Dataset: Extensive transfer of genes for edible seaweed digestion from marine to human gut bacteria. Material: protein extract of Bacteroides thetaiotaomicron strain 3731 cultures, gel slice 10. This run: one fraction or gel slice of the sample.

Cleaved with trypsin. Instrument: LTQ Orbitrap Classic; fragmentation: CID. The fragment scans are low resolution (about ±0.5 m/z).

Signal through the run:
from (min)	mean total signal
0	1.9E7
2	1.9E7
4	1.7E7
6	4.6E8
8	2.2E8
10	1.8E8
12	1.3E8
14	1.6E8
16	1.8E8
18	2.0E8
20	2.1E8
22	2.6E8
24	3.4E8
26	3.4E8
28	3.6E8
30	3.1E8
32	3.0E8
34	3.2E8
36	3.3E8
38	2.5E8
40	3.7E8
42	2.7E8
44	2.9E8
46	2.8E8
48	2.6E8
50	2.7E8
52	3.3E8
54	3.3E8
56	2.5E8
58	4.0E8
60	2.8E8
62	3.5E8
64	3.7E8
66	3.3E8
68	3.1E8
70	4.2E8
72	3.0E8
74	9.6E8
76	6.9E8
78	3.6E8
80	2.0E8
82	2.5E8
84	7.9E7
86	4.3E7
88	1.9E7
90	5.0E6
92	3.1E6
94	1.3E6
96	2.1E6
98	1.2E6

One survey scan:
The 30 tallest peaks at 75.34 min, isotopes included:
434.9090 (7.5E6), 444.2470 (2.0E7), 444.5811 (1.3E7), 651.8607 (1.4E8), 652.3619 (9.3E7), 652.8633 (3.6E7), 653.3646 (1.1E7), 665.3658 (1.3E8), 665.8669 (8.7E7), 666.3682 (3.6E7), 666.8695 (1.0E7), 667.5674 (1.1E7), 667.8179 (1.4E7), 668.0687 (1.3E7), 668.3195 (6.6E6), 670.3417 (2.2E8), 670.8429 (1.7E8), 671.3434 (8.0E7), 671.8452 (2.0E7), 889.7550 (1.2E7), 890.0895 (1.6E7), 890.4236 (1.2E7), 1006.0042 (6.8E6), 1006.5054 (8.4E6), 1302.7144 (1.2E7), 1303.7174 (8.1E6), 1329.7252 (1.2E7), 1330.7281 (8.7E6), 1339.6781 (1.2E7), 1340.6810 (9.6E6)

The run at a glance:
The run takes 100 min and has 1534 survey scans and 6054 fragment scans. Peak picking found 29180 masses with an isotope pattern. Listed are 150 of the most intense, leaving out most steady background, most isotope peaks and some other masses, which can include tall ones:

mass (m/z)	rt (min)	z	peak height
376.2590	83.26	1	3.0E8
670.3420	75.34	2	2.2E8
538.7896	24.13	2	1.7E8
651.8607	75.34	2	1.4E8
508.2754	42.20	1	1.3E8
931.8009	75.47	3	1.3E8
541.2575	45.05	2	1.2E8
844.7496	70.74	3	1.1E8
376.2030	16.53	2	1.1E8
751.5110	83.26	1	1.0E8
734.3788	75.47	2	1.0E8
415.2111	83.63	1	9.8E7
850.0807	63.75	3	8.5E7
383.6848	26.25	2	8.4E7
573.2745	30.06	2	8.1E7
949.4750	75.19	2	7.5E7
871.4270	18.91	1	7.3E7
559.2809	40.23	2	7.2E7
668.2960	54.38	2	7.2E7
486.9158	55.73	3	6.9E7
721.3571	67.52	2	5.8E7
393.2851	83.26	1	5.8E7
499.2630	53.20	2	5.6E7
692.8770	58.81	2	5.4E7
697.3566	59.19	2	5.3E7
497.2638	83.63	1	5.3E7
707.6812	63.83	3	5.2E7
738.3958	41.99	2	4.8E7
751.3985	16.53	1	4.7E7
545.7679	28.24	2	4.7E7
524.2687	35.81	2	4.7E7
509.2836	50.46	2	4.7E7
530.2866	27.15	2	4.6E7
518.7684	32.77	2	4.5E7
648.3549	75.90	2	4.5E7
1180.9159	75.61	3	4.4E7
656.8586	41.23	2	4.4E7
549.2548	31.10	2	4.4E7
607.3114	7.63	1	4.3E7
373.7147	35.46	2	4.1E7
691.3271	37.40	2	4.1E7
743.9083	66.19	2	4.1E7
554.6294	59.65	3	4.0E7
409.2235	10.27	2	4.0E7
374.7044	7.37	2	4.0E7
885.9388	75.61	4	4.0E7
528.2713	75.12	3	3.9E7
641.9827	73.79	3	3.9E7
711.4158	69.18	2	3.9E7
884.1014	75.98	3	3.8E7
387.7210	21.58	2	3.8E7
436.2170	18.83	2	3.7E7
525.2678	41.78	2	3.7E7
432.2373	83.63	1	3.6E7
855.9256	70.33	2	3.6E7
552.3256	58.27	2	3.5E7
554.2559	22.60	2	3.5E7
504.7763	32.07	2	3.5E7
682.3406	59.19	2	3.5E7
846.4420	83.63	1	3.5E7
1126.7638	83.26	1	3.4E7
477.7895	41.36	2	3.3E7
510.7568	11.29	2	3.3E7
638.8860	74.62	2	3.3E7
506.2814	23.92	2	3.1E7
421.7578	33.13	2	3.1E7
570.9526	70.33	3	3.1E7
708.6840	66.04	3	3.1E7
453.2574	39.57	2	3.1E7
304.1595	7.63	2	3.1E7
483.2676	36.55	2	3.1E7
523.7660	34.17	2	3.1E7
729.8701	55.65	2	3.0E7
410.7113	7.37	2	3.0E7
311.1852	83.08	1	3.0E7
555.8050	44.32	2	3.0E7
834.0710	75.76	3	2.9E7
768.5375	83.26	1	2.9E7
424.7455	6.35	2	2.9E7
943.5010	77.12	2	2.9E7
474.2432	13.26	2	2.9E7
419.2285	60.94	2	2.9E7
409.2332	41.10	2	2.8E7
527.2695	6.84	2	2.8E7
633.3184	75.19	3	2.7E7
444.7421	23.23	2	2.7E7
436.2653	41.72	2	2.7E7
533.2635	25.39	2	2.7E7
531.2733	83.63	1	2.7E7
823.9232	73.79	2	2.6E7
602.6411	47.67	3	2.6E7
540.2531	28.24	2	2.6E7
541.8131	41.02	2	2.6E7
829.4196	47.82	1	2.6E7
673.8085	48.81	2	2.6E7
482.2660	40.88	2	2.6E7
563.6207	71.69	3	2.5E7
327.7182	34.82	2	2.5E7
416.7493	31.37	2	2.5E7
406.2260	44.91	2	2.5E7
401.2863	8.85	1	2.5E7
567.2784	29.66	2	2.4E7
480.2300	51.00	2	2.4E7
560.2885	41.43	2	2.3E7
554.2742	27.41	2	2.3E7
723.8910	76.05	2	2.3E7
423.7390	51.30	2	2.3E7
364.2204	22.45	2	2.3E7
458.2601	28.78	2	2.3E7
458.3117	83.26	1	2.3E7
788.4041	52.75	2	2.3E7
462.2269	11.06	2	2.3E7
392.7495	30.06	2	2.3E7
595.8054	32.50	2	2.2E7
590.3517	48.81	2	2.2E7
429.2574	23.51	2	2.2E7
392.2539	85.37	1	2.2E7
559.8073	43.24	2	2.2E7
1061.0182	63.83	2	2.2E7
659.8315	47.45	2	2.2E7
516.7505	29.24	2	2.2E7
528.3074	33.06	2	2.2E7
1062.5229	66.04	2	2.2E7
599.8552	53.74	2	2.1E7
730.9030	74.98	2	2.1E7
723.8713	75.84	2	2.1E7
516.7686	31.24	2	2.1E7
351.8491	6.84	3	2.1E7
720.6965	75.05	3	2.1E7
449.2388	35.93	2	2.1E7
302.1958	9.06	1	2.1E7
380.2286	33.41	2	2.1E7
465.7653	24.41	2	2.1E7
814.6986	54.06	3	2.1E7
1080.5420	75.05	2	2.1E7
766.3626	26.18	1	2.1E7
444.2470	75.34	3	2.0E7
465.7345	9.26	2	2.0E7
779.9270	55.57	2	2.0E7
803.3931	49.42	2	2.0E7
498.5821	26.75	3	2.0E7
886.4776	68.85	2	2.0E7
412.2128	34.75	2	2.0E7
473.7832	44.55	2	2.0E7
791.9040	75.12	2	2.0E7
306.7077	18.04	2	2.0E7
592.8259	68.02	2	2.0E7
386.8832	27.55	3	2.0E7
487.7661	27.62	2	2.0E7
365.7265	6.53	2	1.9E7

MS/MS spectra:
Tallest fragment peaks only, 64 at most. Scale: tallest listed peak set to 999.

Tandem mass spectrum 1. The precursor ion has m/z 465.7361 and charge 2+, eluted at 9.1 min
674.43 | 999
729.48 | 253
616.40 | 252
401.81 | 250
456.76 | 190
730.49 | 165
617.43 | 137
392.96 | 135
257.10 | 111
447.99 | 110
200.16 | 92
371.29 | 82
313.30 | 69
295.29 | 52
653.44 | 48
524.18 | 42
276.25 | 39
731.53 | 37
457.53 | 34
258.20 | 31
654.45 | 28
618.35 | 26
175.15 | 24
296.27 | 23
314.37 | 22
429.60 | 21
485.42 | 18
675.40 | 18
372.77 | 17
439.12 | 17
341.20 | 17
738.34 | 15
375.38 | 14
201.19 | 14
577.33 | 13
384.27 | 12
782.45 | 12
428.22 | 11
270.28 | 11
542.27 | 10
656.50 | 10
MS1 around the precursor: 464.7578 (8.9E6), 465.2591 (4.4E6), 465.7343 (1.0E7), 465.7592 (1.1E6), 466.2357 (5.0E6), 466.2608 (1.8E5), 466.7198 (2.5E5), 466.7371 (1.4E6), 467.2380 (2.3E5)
Proposed sequence: GAQPSDTVR - confident, 98%
Identified fragments: 175.15 [y1]; 257.10 [b3]; 392.96 [y7-H2O^2]; 401.81 [y7^2]; 456.76 [prec-H2O^2]; 674.43 [y6]; 675.40 [y6 isotope]

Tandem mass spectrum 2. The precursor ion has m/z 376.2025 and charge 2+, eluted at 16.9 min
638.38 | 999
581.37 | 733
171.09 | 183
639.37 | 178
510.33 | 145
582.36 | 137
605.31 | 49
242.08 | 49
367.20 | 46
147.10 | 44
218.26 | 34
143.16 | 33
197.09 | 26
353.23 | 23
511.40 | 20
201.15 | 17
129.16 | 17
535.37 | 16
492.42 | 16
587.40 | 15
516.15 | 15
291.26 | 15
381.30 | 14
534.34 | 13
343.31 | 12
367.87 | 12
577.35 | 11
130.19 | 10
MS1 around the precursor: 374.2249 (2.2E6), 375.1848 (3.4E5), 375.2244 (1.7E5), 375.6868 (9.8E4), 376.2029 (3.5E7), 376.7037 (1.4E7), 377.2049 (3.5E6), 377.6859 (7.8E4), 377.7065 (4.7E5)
Proposed sequence: LGAEYAK - confident, 99%
Identified fragments: 143.16 [a2]; 147.10 [y1]; 171.09 [b2]; 218.26 [y2]; 242.08 [b3]; 353.23 [b4-H2O]; 367.20 [prec-H2O^2]; 381.30 [y3]; 510.33 [y4]; 511.40 [y4 isotope]; 534.34 [b5]; 581.37 [y5]; 582.36 [y5 isotope]; 605.31 [b6]; 638.38 [y6]; 639.37 [y6 isotope]

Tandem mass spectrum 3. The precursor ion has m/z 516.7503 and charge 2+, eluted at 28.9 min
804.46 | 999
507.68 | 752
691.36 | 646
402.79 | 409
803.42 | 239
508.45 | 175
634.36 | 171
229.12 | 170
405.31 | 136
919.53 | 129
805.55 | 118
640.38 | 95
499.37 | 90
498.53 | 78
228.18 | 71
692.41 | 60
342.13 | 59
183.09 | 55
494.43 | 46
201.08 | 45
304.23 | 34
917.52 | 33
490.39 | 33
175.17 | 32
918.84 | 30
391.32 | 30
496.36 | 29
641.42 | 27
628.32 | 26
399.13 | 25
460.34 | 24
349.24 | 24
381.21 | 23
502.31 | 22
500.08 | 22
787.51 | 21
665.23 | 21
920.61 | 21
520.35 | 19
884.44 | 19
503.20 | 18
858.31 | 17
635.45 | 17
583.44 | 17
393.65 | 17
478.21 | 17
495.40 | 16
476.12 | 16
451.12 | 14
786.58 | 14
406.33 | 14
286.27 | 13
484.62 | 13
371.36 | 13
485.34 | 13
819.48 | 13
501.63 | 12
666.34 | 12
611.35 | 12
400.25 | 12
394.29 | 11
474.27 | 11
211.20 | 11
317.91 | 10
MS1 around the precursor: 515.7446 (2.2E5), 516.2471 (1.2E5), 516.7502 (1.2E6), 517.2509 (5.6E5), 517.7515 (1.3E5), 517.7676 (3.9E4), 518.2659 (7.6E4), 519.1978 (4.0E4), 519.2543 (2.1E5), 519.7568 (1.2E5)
Proposed sequence: IDLGNDTER - confident, 99%
Identified fragments: 175.17 [y1]; 229.12 [b2]; 304.23 [y2]; 342.13 [b3]; 381.21 [b4-H2O]; 402.79 [y7^2]; 405.31 [y3]; 406.33 [y3 isotope]; 460.34 [y8^2]; 496.36 [b5-NH3]; 502.31 [y4-H2O]; 507.68 [prec-H2O^2]; 628.32 [b6]; 634.36 [y5]; 635.45 [y5 isotope]; 691.36 [y6]; 692.41 [y6 isotope]; 787.51 [y7-NH3]; 804.46 [y7]; 805.55 [y7 isotope]; 919.53 [y8]; 920.61 [y8 isotope]

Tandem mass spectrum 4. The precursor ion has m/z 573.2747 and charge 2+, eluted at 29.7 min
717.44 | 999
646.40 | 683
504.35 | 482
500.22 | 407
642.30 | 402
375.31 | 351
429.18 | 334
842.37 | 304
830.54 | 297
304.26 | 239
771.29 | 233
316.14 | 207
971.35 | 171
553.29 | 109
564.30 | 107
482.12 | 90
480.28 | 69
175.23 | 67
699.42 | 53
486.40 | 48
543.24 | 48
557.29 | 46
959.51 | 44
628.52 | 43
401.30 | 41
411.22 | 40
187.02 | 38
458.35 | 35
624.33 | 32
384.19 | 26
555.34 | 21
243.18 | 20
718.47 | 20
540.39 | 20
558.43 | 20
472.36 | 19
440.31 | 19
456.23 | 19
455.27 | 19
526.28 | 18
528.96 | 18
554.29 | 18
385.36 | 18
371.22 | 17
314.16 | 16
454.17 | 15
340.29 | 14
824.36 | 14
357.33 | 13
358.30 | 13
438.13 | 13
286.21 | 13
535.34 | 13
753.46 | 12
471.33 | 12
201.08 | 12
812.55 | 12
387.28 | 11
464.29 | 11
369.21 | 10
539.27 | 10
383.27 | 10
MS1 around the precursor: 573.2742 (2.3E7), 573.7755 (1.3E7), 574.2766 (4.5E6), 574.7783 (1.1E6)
Proposed sequence: DAEIAAAEAER - confident, 99%
Identified fragments: 175.23 [y1]; 187.02 [b2]; 304.26 [y2]; 316.14 [b3]; 375.31 [y3]; 401.30 [a4]; 411.22 [b4-H2O]; 429.18 [b4]; 480.28 [y9^2]; 482.12 [b5-H2O]; 486.40 [y4-H2O]; 500.22 [b5]; 504.35 [y4]; 543.24 [a6]; 553.29 [b6-H2O]; 554.29 [b6-H2O isotope]; 557.29 [y5-H2O]; 558.43 [y5-H2O isotope]; 564.30 [prec-H2O^2]; 624.33 [b7-H2O]; 628.52 [y6-H2O]; 642.30 [b7]; 646.40 [y6]; 699.42 [y7-H2O]; 717.44 [y7]; 718.47 [y7 isotope]; 771.29 [b8]; 830.54 [y8]; 842.37 [b9]; 959.51 [y9]; 971.35 [b10]

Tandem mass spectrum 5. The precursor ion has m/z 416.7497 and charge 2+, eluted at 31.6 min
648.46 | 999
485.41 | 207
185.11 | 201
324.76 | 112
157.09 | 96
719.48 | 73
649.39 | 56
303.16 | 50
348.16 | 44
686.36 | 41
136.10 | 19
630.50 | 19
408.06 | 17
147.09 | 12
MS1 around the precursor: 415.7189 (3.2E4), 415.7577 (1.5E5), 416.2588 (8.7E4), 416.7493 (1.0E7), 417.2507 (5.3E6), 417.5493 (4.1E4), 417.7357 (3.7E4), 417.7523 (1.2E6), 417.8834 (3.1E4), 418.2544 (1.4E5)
Proposed sequence: LAYPIQK - confident, 99%
Identified fragments: 136.10 [immonium Y]; 147.09 [y1]; 157.09 [a2]; 185.11 [b2]; 324.76 [y5^2]; 348.16 [b3]; 485.41 [y4]; 648.46 [y5]; 649.39 [y5 isotope]; 686.36 [b6]; 719.48 [y6]

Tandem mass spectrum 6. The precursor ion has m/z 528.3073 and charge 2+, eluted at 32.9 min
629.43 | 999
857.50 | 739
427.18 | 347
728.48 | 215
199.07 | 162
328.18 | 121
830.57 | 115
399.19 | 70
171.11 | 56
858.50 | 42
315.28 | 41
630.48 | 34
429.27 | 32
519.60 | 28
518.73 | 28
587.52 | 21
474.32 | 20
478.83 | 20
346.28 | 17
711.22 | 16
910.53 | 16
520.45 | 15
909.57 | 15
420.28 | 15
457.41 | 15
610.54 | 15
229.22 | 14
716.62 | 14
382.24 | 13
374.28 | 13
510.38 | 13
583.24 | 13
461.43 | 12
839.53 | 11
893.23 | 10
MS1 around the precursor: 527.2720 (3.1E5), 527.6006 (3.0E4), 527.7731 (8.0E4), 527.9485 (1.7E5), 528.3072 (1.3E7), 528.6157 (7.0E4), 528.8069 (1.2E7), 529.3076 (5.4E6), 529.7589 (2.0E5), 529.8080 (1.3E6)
Proposed sequence: VVEVPASNLK - confident, 99%
Identified fragments: 171.11 [a2]; 199.07 [b2]; 315.28 [y6^2]; 328.18 [b3]; 374.28 [y3]; 399.19 [a4]; 427.18 [b4]; 429.27 [y8^2]; 629.43 [y6]; 630.48 [y6 isotope]; 728.48 [y7]; 857.50 [y8]; 858.50 [y8 isotope]; 909.57 [b9]

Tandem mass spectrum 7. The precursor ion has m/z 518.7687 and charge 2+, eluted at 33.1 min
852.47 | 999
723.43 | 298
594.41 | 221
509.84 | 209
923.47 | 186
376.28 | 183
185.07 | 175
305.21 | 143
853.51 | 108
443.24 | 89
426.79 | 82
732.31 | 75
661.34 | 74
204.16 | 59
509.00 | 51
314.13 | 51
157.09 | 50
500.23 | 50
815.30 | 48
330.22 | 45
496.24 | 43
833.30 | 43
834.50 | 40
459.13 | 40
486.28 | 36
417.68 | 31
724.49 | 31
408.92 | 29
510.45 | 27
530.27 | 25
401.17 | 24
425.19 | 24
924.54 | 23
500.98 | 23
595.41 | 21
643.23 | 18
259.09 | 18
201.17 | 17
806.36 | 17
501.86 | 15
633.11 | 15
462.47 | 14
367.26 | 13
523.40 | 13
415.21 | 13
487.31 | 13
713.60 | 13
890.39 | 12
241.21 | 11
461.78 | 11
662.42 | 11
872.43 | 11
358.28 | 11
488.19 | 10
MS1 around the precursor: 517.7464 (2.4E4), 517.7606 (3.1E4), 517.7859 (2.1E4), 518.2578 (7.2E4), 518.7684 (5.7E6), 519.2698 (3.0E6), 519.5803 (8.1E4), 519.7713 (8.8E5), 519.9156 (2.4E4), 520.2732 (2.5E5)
Proposed sequence: IAEEAFATGK - confident, 99%
Identified fragments: 157.09 [a2]; 185.07 [b2]; 204.16 [y2]; 305.21 [y3]; 314.13 [b3]; 376.28 [y4]; 425.19 [b4-H2O]; 426.79 [y8^2]; 443.24 [b4]; 486.28 [a5]; 496.24 [b5-H2O]; 509.84 [prec-H2O^2]; 594.41 [y6]; 595.41 [y6 isotope]; 661.34 [b6]; 662.42 [b6 isotope]; 723.43 [y7]; 724.49 [y7 isotope]; 732.31 [b7]; 833.30 [b8]; 852.47 [y8]; 853.51 [y8 isotope]; 923.47 [y9]; 924.54 [y9 isotope]

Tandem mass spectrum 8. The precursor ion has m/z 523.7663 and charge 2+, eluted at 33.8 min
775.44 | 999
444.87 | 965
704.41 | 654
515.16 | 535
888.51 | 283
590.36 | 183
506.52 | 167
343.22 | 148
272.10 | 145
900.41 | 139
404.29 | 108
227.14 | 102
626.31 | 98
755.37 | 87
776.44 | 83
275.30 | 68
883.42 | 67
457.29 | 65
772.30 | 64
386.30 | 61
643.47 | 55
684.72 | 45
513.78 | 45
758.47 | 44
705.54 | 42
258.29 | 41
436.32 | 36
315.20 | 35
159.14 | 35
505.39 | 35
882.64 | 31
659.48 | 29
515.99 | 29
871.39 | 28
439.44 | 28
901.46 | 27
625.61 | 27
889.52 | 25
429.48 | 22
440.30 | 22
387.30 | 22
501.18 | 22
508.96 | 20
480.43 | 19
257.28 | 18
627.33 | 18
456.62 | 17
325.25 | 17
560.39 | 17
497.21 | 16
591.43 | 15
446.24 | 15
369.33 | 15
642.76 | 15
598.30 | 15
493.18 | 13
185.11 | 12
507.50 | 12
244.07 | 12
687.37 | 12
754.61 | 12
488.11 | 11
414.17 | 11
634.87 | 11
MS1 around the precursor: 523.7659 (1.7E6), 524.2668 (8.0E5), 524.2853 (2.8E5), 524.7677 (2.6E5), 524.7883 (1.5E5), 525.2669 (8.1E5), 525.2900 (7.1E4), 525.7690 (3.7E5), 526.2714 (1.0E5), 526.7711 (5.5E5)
Proposed sequence: SAIANWEQK - confident, 99%
Identified fragments: 258.29 [y2-NH3]; 272.10 [b3]; 275.30 [y2]; 343.22 [b4]; 386.30 [y3-H2O]; 404.29 [y3]; 444.87 [y7^2]; 457.29 [b5]; 515.16 [prec-H2O^2]; 590.36 [y4]; 591.43 [y4 isotope]; 626.31 [b6-NH3]; 627.33 [b6-NH3 isotope]; 643.47 [b6]; 704.41 [y5]; 705.54 [y5 isotope]; 755.37 [b7-NH3]; 758.47 [y6-NH3]; 772.30 [b7]; 775.44 [y6]; 776.44 [y6 isotope]; 871.39 [y7-NH3]; 883.42 [b8-NH3]; 888.51 [y7]; 889.52 [y7 isotope]; 900.41 [b8]; 901.46 [b8 isotope]

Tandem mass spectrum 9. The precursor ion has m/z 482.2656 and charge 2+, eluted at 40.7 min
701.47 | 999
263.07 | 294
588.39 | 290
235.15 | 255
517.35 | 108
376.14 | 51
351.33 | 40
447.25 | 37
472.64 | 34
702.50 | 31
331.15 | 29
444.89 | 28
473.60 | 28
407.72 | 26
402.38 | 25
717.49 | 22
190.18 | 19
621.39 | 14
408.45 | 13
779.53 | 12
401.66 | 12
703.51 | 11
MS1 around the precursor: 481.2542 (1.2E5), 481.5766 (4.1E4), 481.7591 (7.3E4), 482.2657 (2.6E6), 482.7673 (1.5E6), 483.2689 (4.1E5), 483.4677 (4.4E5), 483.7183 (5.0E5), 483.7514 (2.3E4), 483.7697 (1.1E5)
Proposed sequence: YVIADNLR - confident, 99%
Identified fragments: 235.15 [a2]; 263.07 [b2]; 351.33 [y6^2]; 376.14 [b3]; 402.38 [y3]; 447.25 [b4]; 517.35 [y4]; 588.39 [y5]; 701.47 [y6]; 702.50 [y6 isotope]

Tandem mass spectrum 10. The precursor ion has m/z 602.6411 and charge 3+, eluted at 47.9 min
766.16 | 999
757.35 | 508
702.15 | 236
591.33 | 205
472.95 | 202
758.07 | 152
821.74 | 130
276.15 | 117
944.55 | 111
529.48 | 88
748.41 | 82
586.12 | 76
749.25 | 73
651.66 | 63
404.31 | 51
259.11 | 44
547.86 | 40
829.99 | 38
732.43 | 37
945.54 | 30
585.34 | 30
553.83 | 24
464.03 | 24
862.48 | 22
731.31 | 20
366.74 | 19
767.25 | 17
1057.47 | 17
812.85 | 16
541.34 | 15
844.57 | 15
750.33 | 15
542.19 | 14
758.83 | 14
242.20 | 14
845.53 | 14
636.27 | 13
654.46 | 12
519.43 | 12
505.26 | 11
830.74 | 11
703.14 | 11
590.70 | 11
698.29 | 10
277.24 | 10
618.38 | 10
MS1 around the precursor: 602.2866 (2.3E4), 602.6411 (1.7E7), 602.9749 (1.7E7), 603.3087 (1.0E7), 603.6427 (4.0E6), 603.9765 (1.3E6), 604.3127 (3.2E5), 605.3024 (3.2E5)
Proposed sequence: FQQTMILPDNVDKEK - confident, 99%
Identified fragments: 276.15 [y2 or b2]; 472.95 [y8^2]; 529.48 [y9^2]; 553.83 [y14^3]; 651.66 [y11^2]; 702.15 [y12^2 or b12^2]; 731.31 [b6-H2O]; 732.43 [y6]; 766.16 [y13^2 or b13^2]; 829.99 [y14^2]; 862.48 [b7]; 944.55 [y8]; 945.54 [y8 isotope]

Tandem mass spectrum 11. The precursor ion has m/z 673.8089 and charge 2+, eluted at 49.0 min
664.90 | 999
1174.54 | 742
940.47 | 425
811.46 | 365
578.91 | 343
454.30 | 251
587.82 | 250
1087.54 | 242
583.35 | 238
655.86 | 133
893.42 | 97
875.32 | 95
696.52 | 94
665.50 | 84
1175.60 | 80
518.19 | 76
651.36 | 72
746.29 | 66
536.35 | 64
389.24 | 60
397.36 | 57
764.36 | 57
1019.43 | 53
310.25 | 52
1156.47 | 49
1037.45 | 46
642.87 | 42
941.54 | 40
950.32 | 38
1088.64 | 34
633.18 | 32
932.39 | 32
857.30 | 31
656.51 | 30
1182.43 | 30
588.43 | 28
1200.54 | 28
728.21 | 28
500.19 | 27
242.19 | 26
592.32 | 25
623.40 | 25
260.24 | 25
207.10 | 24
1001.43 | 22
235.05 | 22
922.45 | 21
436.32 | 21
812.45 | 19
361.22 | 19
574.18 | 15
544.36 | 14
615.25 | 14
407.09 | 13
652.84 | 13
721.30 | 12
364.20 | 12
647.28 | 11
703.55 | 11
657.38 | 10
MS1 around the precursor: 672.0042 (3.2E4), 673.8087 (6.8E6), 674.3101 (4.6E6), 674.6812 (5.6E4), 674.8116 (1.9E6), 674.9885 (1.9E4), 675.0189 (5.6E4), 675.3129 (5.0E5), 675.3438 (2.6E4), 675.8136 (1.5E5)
Proposed sequence: TASFEDIEGSYK - confident, 99%
Identified fragments: 242.19 [b3-H2O]; 260.24 [b3]; 310.25 [y2]; 389.24 [b4-H2O]; 397.36 [y3]; 436.32 [y4-H2O]; 454.30 [y4]; 518.19 [b5-H2O]; 536.35 [b5]; 578.91 [y10-H2O^2]; 583.35 [y5]; 587.82 [y10^2]; 651.36 [b6]; 664.90 [prec-H2O^2]; 696.52 [y6]; 764.36 [b7]; 811.46 [y7]; 812.45 [y7 isotope]; 875.32 [b8-H2O]; 893.42 [b8]; 932.39 [b9-H2O]; 940.47 [y8]; 941.54 [y8 isotope]; 1019.43 [b10-H2O]; 1037.45 [b10]; 1087.54 [y9]; 1088.64 [y9 isotope]; 1174.54 [y10]; 1175.60 [y10 isotope]; 1200.54 [b11]

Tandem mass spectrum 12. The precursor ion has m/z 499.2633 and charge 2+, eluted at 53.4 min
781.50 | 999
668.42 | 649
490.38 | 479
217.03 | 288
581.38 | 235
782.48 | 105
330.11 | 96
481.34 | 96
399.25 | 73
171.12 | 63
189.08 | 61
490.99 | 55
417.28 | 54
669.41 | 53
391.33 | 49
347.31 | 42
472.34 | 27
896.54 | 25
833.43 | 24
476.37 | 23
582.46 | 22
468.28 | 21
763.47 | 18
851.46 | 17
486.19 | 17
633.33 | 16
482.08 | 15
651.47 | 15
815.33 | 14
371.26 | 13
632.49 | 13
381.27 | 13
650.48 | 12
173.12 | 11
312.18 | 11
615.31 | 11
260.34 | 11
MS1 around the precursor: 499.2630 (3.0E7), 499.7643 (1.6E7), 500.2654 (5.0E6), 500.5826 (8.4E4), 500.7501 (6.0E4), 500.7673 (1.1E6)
Proposed sequence: TDLSSFSLK - confident, 99%
Identified fragments: 189.08 [a2]; 217.03 [b2]; 330.11 [b3]; 347.31 [y3]; 391.33 [y7^2]; 399.25 [b4-H2O]; 417.28 [b4]; 490.38 [prec-H2O^2]; 581.38 [y5]; 582.46 [y5 isotope]; 633.33 [b6-H2O]; 668.42 [y6]; 669.41 [y6 isotope]; 781.50 [y7]; 782.48 [y7 isotope]; 833.43 [b8-H2O]; 851.46 [b8]; 896.54 [y8]

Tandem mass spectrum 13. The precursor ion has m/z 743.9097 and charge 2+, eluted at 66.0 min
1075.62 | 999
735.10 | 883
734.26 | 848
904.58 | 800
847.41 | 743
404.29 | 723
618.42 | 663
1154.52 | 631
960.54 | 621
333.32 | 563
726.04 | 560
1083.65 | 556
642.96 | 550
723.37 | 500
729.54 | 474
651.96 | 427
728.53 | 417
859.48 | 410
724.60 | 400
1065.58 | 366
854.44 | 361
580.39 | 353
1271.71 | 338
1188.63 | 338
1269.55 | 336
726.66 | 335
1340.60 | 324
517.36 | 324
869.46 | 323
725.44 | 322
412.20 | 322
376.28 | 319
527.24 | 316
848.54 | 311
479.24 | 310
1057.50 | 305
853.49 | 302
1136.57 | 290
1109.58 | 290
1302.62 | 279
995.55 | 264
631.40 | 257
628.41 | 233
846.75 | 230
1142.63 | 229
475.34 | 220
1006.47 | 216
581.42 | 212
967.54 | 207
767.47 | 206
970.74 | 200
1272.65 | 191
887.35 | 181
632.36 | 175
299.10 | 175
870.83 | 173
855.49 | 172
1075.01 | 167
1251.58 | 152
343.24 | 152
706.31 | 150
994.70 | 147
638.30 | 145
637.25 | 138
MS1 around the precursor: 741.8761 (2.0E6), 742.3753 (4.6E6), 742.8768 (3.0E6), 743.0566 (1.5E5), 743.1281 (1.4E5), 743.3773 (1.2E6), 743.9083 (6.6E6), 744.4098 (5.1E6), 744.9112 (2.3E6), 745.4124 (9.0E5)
Proposed sequence: AINLDTIQTLADAK - confident, 99%
Identified fragments: 299.10 [b3]; 333.32 [y3]; 404.29 [y4]; 412.20 [b4]; 517.36 [y5]; 527.24 [b5]; 618.42 [y6]; 628.41 [b6]; 651.96 [y12^2]; 735.10 [prec-H2O^2]; 859.48 [y8]; 869.46 [b8]; 960.54 [y9]; 1065.58 [b10-H2O]; 1075.62 [y10]; 1083.65 [b10]; 1136.57 [b11-H2O]; 1154.52 [b11]; 1188.63 [y11]; 1269.55 [b12]; 1302.62 [y12]; 1340.60 [b13]

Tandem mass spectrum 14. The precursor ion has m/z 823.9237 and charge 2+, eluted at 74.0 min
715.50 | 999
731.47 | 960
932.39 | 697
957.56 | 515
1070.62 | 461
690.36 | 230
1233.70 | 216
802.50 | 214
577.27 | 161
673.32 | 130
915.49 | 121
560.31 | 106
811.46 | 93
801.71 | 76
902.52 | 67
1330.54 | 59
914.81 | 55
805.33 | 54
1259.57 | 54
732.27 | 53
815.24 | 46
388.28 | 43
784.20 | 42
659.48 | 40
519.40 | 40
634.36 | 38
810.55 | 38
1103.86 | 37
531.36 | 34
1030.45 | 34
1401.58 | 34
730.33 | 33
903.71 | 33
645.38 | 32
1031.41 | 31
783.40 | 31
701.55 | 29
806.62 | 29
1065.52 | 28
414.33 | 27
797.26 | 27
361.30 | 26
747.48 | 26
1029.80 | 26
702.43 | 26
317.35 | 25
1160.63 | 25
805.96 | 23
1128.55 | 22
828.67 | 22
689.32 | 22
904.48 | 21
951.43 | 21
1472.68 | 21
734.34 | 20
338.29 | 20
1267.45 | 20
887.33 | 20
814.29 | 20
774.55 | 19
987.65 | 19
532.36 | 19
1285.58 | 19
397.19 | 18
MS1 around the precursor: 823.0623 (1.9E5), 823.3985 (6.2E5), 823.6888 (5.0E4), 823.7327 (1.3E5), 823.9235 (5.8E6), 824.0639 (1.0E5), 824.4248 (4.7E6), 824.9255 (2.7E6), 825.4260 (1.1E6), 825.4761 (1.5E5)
Proposed sequence: ANPMYLELPVMAAAR - confident, 99%
Identified fragments: 317.35 [y3]; 388.28 [y4]; 397.19 [b4-NH3]; 414.33 [b4]; 519.40 [y5]; 560.31 [b5-NH3]; 577.27 [b5]; 673.32 [b6-NH3]; 690.36 [b6]; 715.50 [y7]; 731.47 [y13^2]; 802.50 [b7-NH3]; 810.55 [y8-H2O]; 811.46 [y8-NH3]; 915.49 [b8-NH3]; 932.39 [b8]; 957.56 [y9]; 1070.62 [y10]; 1128.55 [b10]; 1233.70 [y11]; 1259.57 [b11]; 1330.54 [b12]; 1401.58 [b13]; 1472.68 [b14]

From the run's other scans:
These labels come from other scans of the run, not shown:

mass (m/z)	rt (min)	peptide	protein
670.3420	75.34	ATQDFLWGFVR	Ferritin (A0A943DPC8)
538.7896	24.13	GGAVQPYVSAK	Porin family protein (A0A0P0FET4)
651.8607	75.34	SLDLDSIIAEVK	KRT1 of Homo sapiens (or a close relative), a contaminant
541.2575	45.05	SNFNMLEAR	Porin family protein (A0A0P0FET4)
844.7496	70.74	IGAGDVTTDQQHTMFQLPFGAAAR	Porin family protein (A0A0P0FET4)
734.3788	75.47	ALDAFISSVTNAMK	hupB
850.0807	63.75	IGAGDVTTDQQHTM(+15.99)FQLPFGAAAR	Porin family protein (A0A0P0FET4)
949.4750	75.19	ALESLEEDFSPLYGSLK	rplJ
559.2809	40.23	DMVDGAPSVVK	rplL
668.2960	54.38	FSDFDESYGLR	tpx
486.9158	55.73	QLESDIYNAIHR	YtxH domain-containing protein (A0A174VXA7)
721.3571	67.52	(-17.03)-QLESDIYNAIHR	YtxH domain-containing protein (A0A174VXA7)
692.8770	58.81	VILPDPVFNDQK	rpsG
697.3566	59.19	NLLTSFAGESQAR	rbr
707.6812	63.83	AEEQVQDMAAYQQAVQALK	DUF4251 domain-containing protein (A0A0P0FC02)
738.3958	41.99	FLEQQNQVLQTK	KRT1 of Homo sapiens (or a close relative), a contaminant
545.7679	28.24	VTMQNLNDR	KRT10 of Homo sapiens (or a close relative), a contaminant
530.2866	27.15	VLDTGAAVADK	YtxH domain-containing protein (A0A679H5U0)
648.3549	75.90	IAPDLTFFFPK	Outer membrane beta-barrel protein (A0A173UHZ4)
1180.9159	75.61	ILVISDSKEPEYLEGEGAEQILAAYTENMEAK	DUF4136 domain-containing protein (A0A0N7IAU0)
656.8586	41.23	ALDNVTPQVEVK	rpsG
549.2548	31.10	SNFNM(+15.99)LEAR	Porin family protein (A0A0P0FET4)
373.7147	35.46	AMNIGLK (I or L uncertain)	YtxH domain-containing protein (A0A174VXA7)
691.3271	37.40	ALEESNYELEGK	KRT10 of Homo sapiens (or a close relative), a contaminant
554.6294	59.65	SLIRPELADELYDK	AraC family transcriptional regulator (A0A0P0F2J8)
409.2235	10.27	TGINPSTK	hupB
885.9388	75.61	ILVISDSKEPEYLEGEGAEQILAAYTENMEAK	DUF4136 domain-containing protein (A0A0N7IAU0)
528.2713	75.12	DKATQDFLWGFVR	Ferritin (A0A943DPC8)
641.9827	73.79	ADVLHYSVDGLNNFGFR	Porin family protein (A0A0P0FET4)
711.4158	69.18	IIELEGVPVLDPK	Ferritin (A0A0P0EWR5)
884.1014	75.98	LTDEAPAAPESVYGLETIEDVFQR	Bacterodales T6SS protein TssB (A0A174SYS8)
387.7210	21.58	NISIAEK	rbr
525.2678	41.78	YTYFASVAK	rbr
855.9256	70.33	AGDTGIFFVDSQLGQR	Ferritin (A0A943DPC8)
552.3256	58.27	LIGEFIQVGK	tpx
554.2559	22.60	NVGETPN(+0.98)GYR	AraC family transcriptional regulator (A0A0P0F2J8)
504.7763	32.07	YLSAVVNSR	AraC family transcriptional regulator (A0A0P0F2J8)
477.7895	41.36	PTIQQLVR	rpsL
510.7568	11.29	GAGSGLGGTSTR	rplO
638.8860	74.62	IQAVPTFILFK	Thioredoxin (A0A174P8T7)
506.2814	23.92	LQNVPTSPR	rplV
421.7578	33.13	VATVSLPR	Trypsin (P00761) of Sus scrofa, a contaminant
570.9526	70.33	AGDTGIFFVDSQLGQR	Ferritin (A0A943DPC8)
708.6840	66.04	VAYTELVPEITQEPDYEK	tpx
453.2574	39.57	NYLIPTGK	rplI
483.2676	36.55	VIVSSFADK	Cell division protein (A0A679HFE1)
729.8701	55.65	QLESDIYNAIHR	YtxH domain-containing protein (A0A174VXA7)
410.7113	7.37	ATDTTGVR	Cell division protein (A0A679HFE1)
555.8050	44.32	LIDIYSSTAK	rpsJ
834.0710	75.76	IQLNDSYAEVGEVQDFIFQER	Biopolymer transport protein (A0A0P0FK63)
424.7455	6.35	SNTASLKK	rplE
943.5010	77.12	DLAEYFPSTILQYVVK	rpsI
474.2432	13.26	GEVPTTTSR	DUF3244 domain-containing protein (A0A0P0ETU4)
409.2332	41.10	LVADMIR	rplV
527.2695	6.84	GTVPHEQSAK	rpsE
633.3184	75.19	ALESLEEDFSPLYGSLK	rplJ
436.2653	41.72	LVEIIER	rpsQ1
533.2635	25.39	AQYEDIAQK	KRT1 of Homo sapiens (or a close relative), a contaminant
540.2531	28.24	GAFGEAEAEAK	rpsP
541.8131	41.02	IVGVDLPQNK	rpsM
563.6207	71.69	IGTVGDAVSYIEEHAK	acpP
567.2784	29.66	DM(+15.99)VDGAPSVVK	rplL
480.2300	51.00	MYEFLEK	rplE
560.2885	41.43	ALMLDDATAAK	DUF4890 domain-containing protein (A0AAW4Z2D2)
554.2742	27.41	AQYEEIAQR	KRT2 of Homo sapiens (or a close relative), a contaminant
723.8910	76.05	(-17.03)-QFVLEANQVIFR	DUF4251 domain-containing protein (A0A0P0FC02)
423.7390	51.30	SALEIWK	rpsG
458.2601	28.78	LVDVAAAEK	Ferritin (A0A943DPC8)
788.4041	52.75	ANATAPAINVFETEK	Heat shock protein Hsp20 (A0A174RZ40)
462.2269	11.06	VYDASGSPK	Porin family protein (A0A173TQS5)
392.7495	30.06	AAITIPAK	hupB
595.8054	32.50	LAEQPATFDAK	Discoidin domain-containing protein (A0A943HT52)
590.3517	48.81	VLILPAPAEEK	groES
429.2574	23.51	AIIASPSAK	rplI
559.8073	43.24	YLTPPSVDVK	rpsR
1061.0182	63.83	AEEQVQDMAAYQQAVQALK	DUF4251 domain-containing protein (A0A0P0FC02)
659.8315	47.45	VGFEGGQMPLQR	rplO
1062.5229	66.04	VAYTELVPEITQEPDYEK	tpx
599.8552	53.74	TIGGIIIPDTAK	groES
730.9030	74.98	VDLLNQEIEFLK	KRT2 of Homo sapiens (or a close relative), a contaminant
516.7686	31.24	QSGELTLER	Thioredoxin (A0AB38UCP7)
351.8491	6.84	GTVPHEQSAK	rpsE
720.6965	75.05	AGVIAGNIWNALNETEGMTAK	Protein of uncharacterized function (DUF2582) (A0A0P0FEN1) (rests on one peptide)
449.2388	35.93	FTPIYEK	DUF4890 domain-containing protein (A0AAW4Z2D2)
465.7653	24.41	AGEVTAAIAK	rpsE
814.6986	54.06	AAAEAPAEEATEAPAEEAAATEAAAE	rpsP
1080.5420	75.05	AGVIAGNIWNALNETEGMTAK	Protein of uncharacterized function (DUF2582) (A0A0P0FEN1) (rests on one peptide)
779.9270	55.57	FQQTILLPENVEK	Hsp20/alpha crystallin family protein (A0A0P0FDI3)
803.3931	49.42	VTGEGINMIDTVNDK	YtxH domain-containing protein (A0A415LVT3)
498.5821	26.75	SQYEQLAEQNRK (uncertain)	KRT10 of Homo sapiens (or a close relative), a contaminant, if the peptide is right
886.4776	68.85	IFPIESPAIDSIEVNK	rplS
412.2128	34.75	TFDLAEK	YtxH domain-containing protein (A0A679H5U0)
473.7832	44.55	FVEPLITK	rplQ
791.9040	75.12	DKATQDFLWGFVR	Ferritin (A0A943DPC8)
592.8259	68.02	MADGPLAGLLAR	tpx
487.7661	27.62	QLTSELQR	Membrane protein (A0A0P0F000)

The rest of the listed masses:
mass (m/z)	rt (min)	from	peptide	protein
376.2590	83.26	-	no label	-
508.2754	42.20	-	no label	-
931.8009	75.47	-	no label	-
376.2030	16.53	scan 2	LGAEYAK	Porin family protein (A0A0P0FET4)
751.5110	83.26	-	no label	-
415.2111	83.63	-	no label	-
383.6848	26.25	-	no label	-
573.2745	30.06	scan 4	DAEIAAAEAER	YtxH domain-containing protein (A0A174VXA7)
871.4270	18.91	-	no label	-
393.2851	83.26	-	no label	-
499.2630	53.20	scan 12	TDLSSFSLK	tpx
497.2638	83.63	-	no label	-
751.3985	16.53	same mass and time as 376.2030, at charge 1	LGAEYAK	Porin family protein (A0A0P0FET4)
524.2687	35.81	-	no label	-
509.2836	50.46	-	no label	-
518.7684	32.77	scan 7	IAEEAFATGK	rplS
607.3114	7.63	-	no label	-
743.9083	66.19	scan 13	AINLDTIQTLADAK	rplO
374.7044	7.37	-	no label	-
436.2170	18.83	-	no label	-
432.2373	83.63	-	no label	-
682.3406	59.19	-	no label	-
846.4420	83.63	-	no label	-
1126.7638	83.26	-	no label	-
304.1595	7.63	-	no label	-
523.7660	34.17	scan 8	SAIANWEQK	rplV
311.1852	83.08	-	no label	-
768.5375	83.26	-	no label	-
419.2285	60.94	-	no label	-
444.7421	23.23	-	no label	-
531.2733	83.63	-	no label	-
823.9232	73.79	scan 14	ANPMYLELPVMAAAR	Porin family protein (A0A173TQS5)
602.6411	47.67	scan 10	FQQTMILPDNVDKEK	Heat shock protein Hsp20 (A0A174RZ40)
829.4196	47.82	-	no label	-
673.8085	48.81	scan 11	TASFEDIEGSYK	Membrane protein (A0A679HTW0)
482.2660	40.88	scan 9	YVIADNLR	Outer membrane beta-barrel protein (A0A173UHZ4)
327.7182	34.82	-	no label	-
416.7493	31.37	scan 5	LAYPIQK	rpsF
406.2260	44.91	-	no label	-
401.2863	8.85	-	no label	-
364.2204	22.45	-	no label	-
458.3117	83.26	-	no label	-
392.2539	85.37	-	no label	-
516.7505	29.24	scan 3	IDLGNDTER	PorT family protein (A0A139KJU6)
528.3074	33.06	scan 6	VVEVPASNLK	rpsH
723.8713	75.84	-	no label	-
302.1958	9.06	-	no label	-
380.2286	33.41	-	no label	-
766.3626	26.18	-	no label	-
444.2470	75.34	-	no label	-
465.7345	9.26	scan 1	GAQPSDTVR	rpsP
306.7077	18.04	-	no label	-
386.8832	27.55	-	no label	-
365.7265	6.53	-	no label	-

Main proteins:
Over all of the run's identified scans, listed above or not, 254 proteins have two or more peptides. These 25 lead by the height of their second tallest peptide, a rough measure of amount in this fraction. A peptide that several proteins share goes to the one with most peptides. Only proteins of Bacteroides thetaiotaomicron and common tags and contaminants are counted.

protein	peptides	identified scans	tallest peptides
Porin family protein (DW011_12395, A0A0P0FET4)	7	88	1.7E8 1.2E8 1.1E8
YtxH domain-containing protein (ERS852557_03878, A0A174VXA7)	9	63	8.1E7 6.9E7 4.1E7
Thiol peroxidase (tpx, A0A0P0FKD8)	11	38	7.2E7 5.6E7 4.7E7
Keratin, type II cytoskeletal 1 (KRT1, P04264, Homo sapiens), a common contaminant	28	63	1.4E8 4.8E7 2.7E7
Small ribosomal subunit protein uS7 (rpsG, Q8A473)	15	46	5.4E7 4.4E7 2.3E7
Keratin, type I cytoskeletal 10 (KRT10, P13645, Homo sapiens), a common contaminant	28	85	4.7E7 4.1E7 2.6E7
DNA-binding protein HU-beta (hupB, A0A0P0EZV0)	9	90	1.0E8 4.0E7 2.3E7
Ferritin (KHY35_08085, A0A943DPC8)	13	90	2.2E8 3.9E7 3.6E7
Rubrerythrin (rbr, A0A0P0FUT1)	10	46	5.3E7 3.8E7 3.7E7
AraC family transcriptional regulator (BatF92_31980, A0A0P0F2J8)	16	99	4.0E7 3.5E7 3.5E7
Large ribosomal subunit protein uL15 (rplO, Q8A495)	13	55	4.1E7 3.3E7 2.2E7
Small ribosomal subunit protein uS12 (rpsL, Q8A472)	7	25	4.4E7 3.3E7 1.5E7
Large ribosomal subunit protein uL22 (rplV, Q8A481)	4	10	3.1E7 3.1E7 2.8E7
Cell division protein (BatF92_16480, A0A679HFE1)	12	27	3.1E7 3.0E7 1.8E7
Keratin, type II cytoskeletal 2 epidermal (KRT2, P35908, Homo sapiens), a common contaminant	23	52	1.3E8 2.9E7 2.3E7
Large ribosomal subunit protein uL5 (rplE, Q8A488)	13	26	2.9E7 2.9E7 2.4E7
Outer membrane beta-barrel protein (DW011_20755, A0A173UHZ4)	7	19	4.5E7 2.6E7 1.5E7
DUF4251 domain-containing protein (BatF92_14120, A0A0P0FC02)	5	94	5.2E7 2.3E7 1.9E7
Porin family protein (DW011_22290, A0A173TQS5)	9	79	2.6E7 2.3E7 1.9E7
Heat shock protein Hsp20 (ERS852557_02001, A0A174RZ40)	16	67	2.6E7 2.3E7 1.8E7
Large ribosomal subunit protein bL9 (rplI, Q8A5S7)	13	32	3.1E7 2.2E7 1.8E7
Small ribosomal subunit protein uS5 (rpsE, Q8A493)	8	32	2.8E7 2.1E7 1.7E7
DUF4890 domain-containing protein (K0H07_01870, A0AAW4Z2D2)	11	29	2.3E7 2.1E7 9.3E6
Small ribosomal subunit protein bS16 (rpsP, Q9RQ15)	10	28	2.6E7 2.1E7 2.0E7
Co-chaperonin GroES (groES, Q8A6P7)	5	16	2.2E7 2.1E7 1.2E7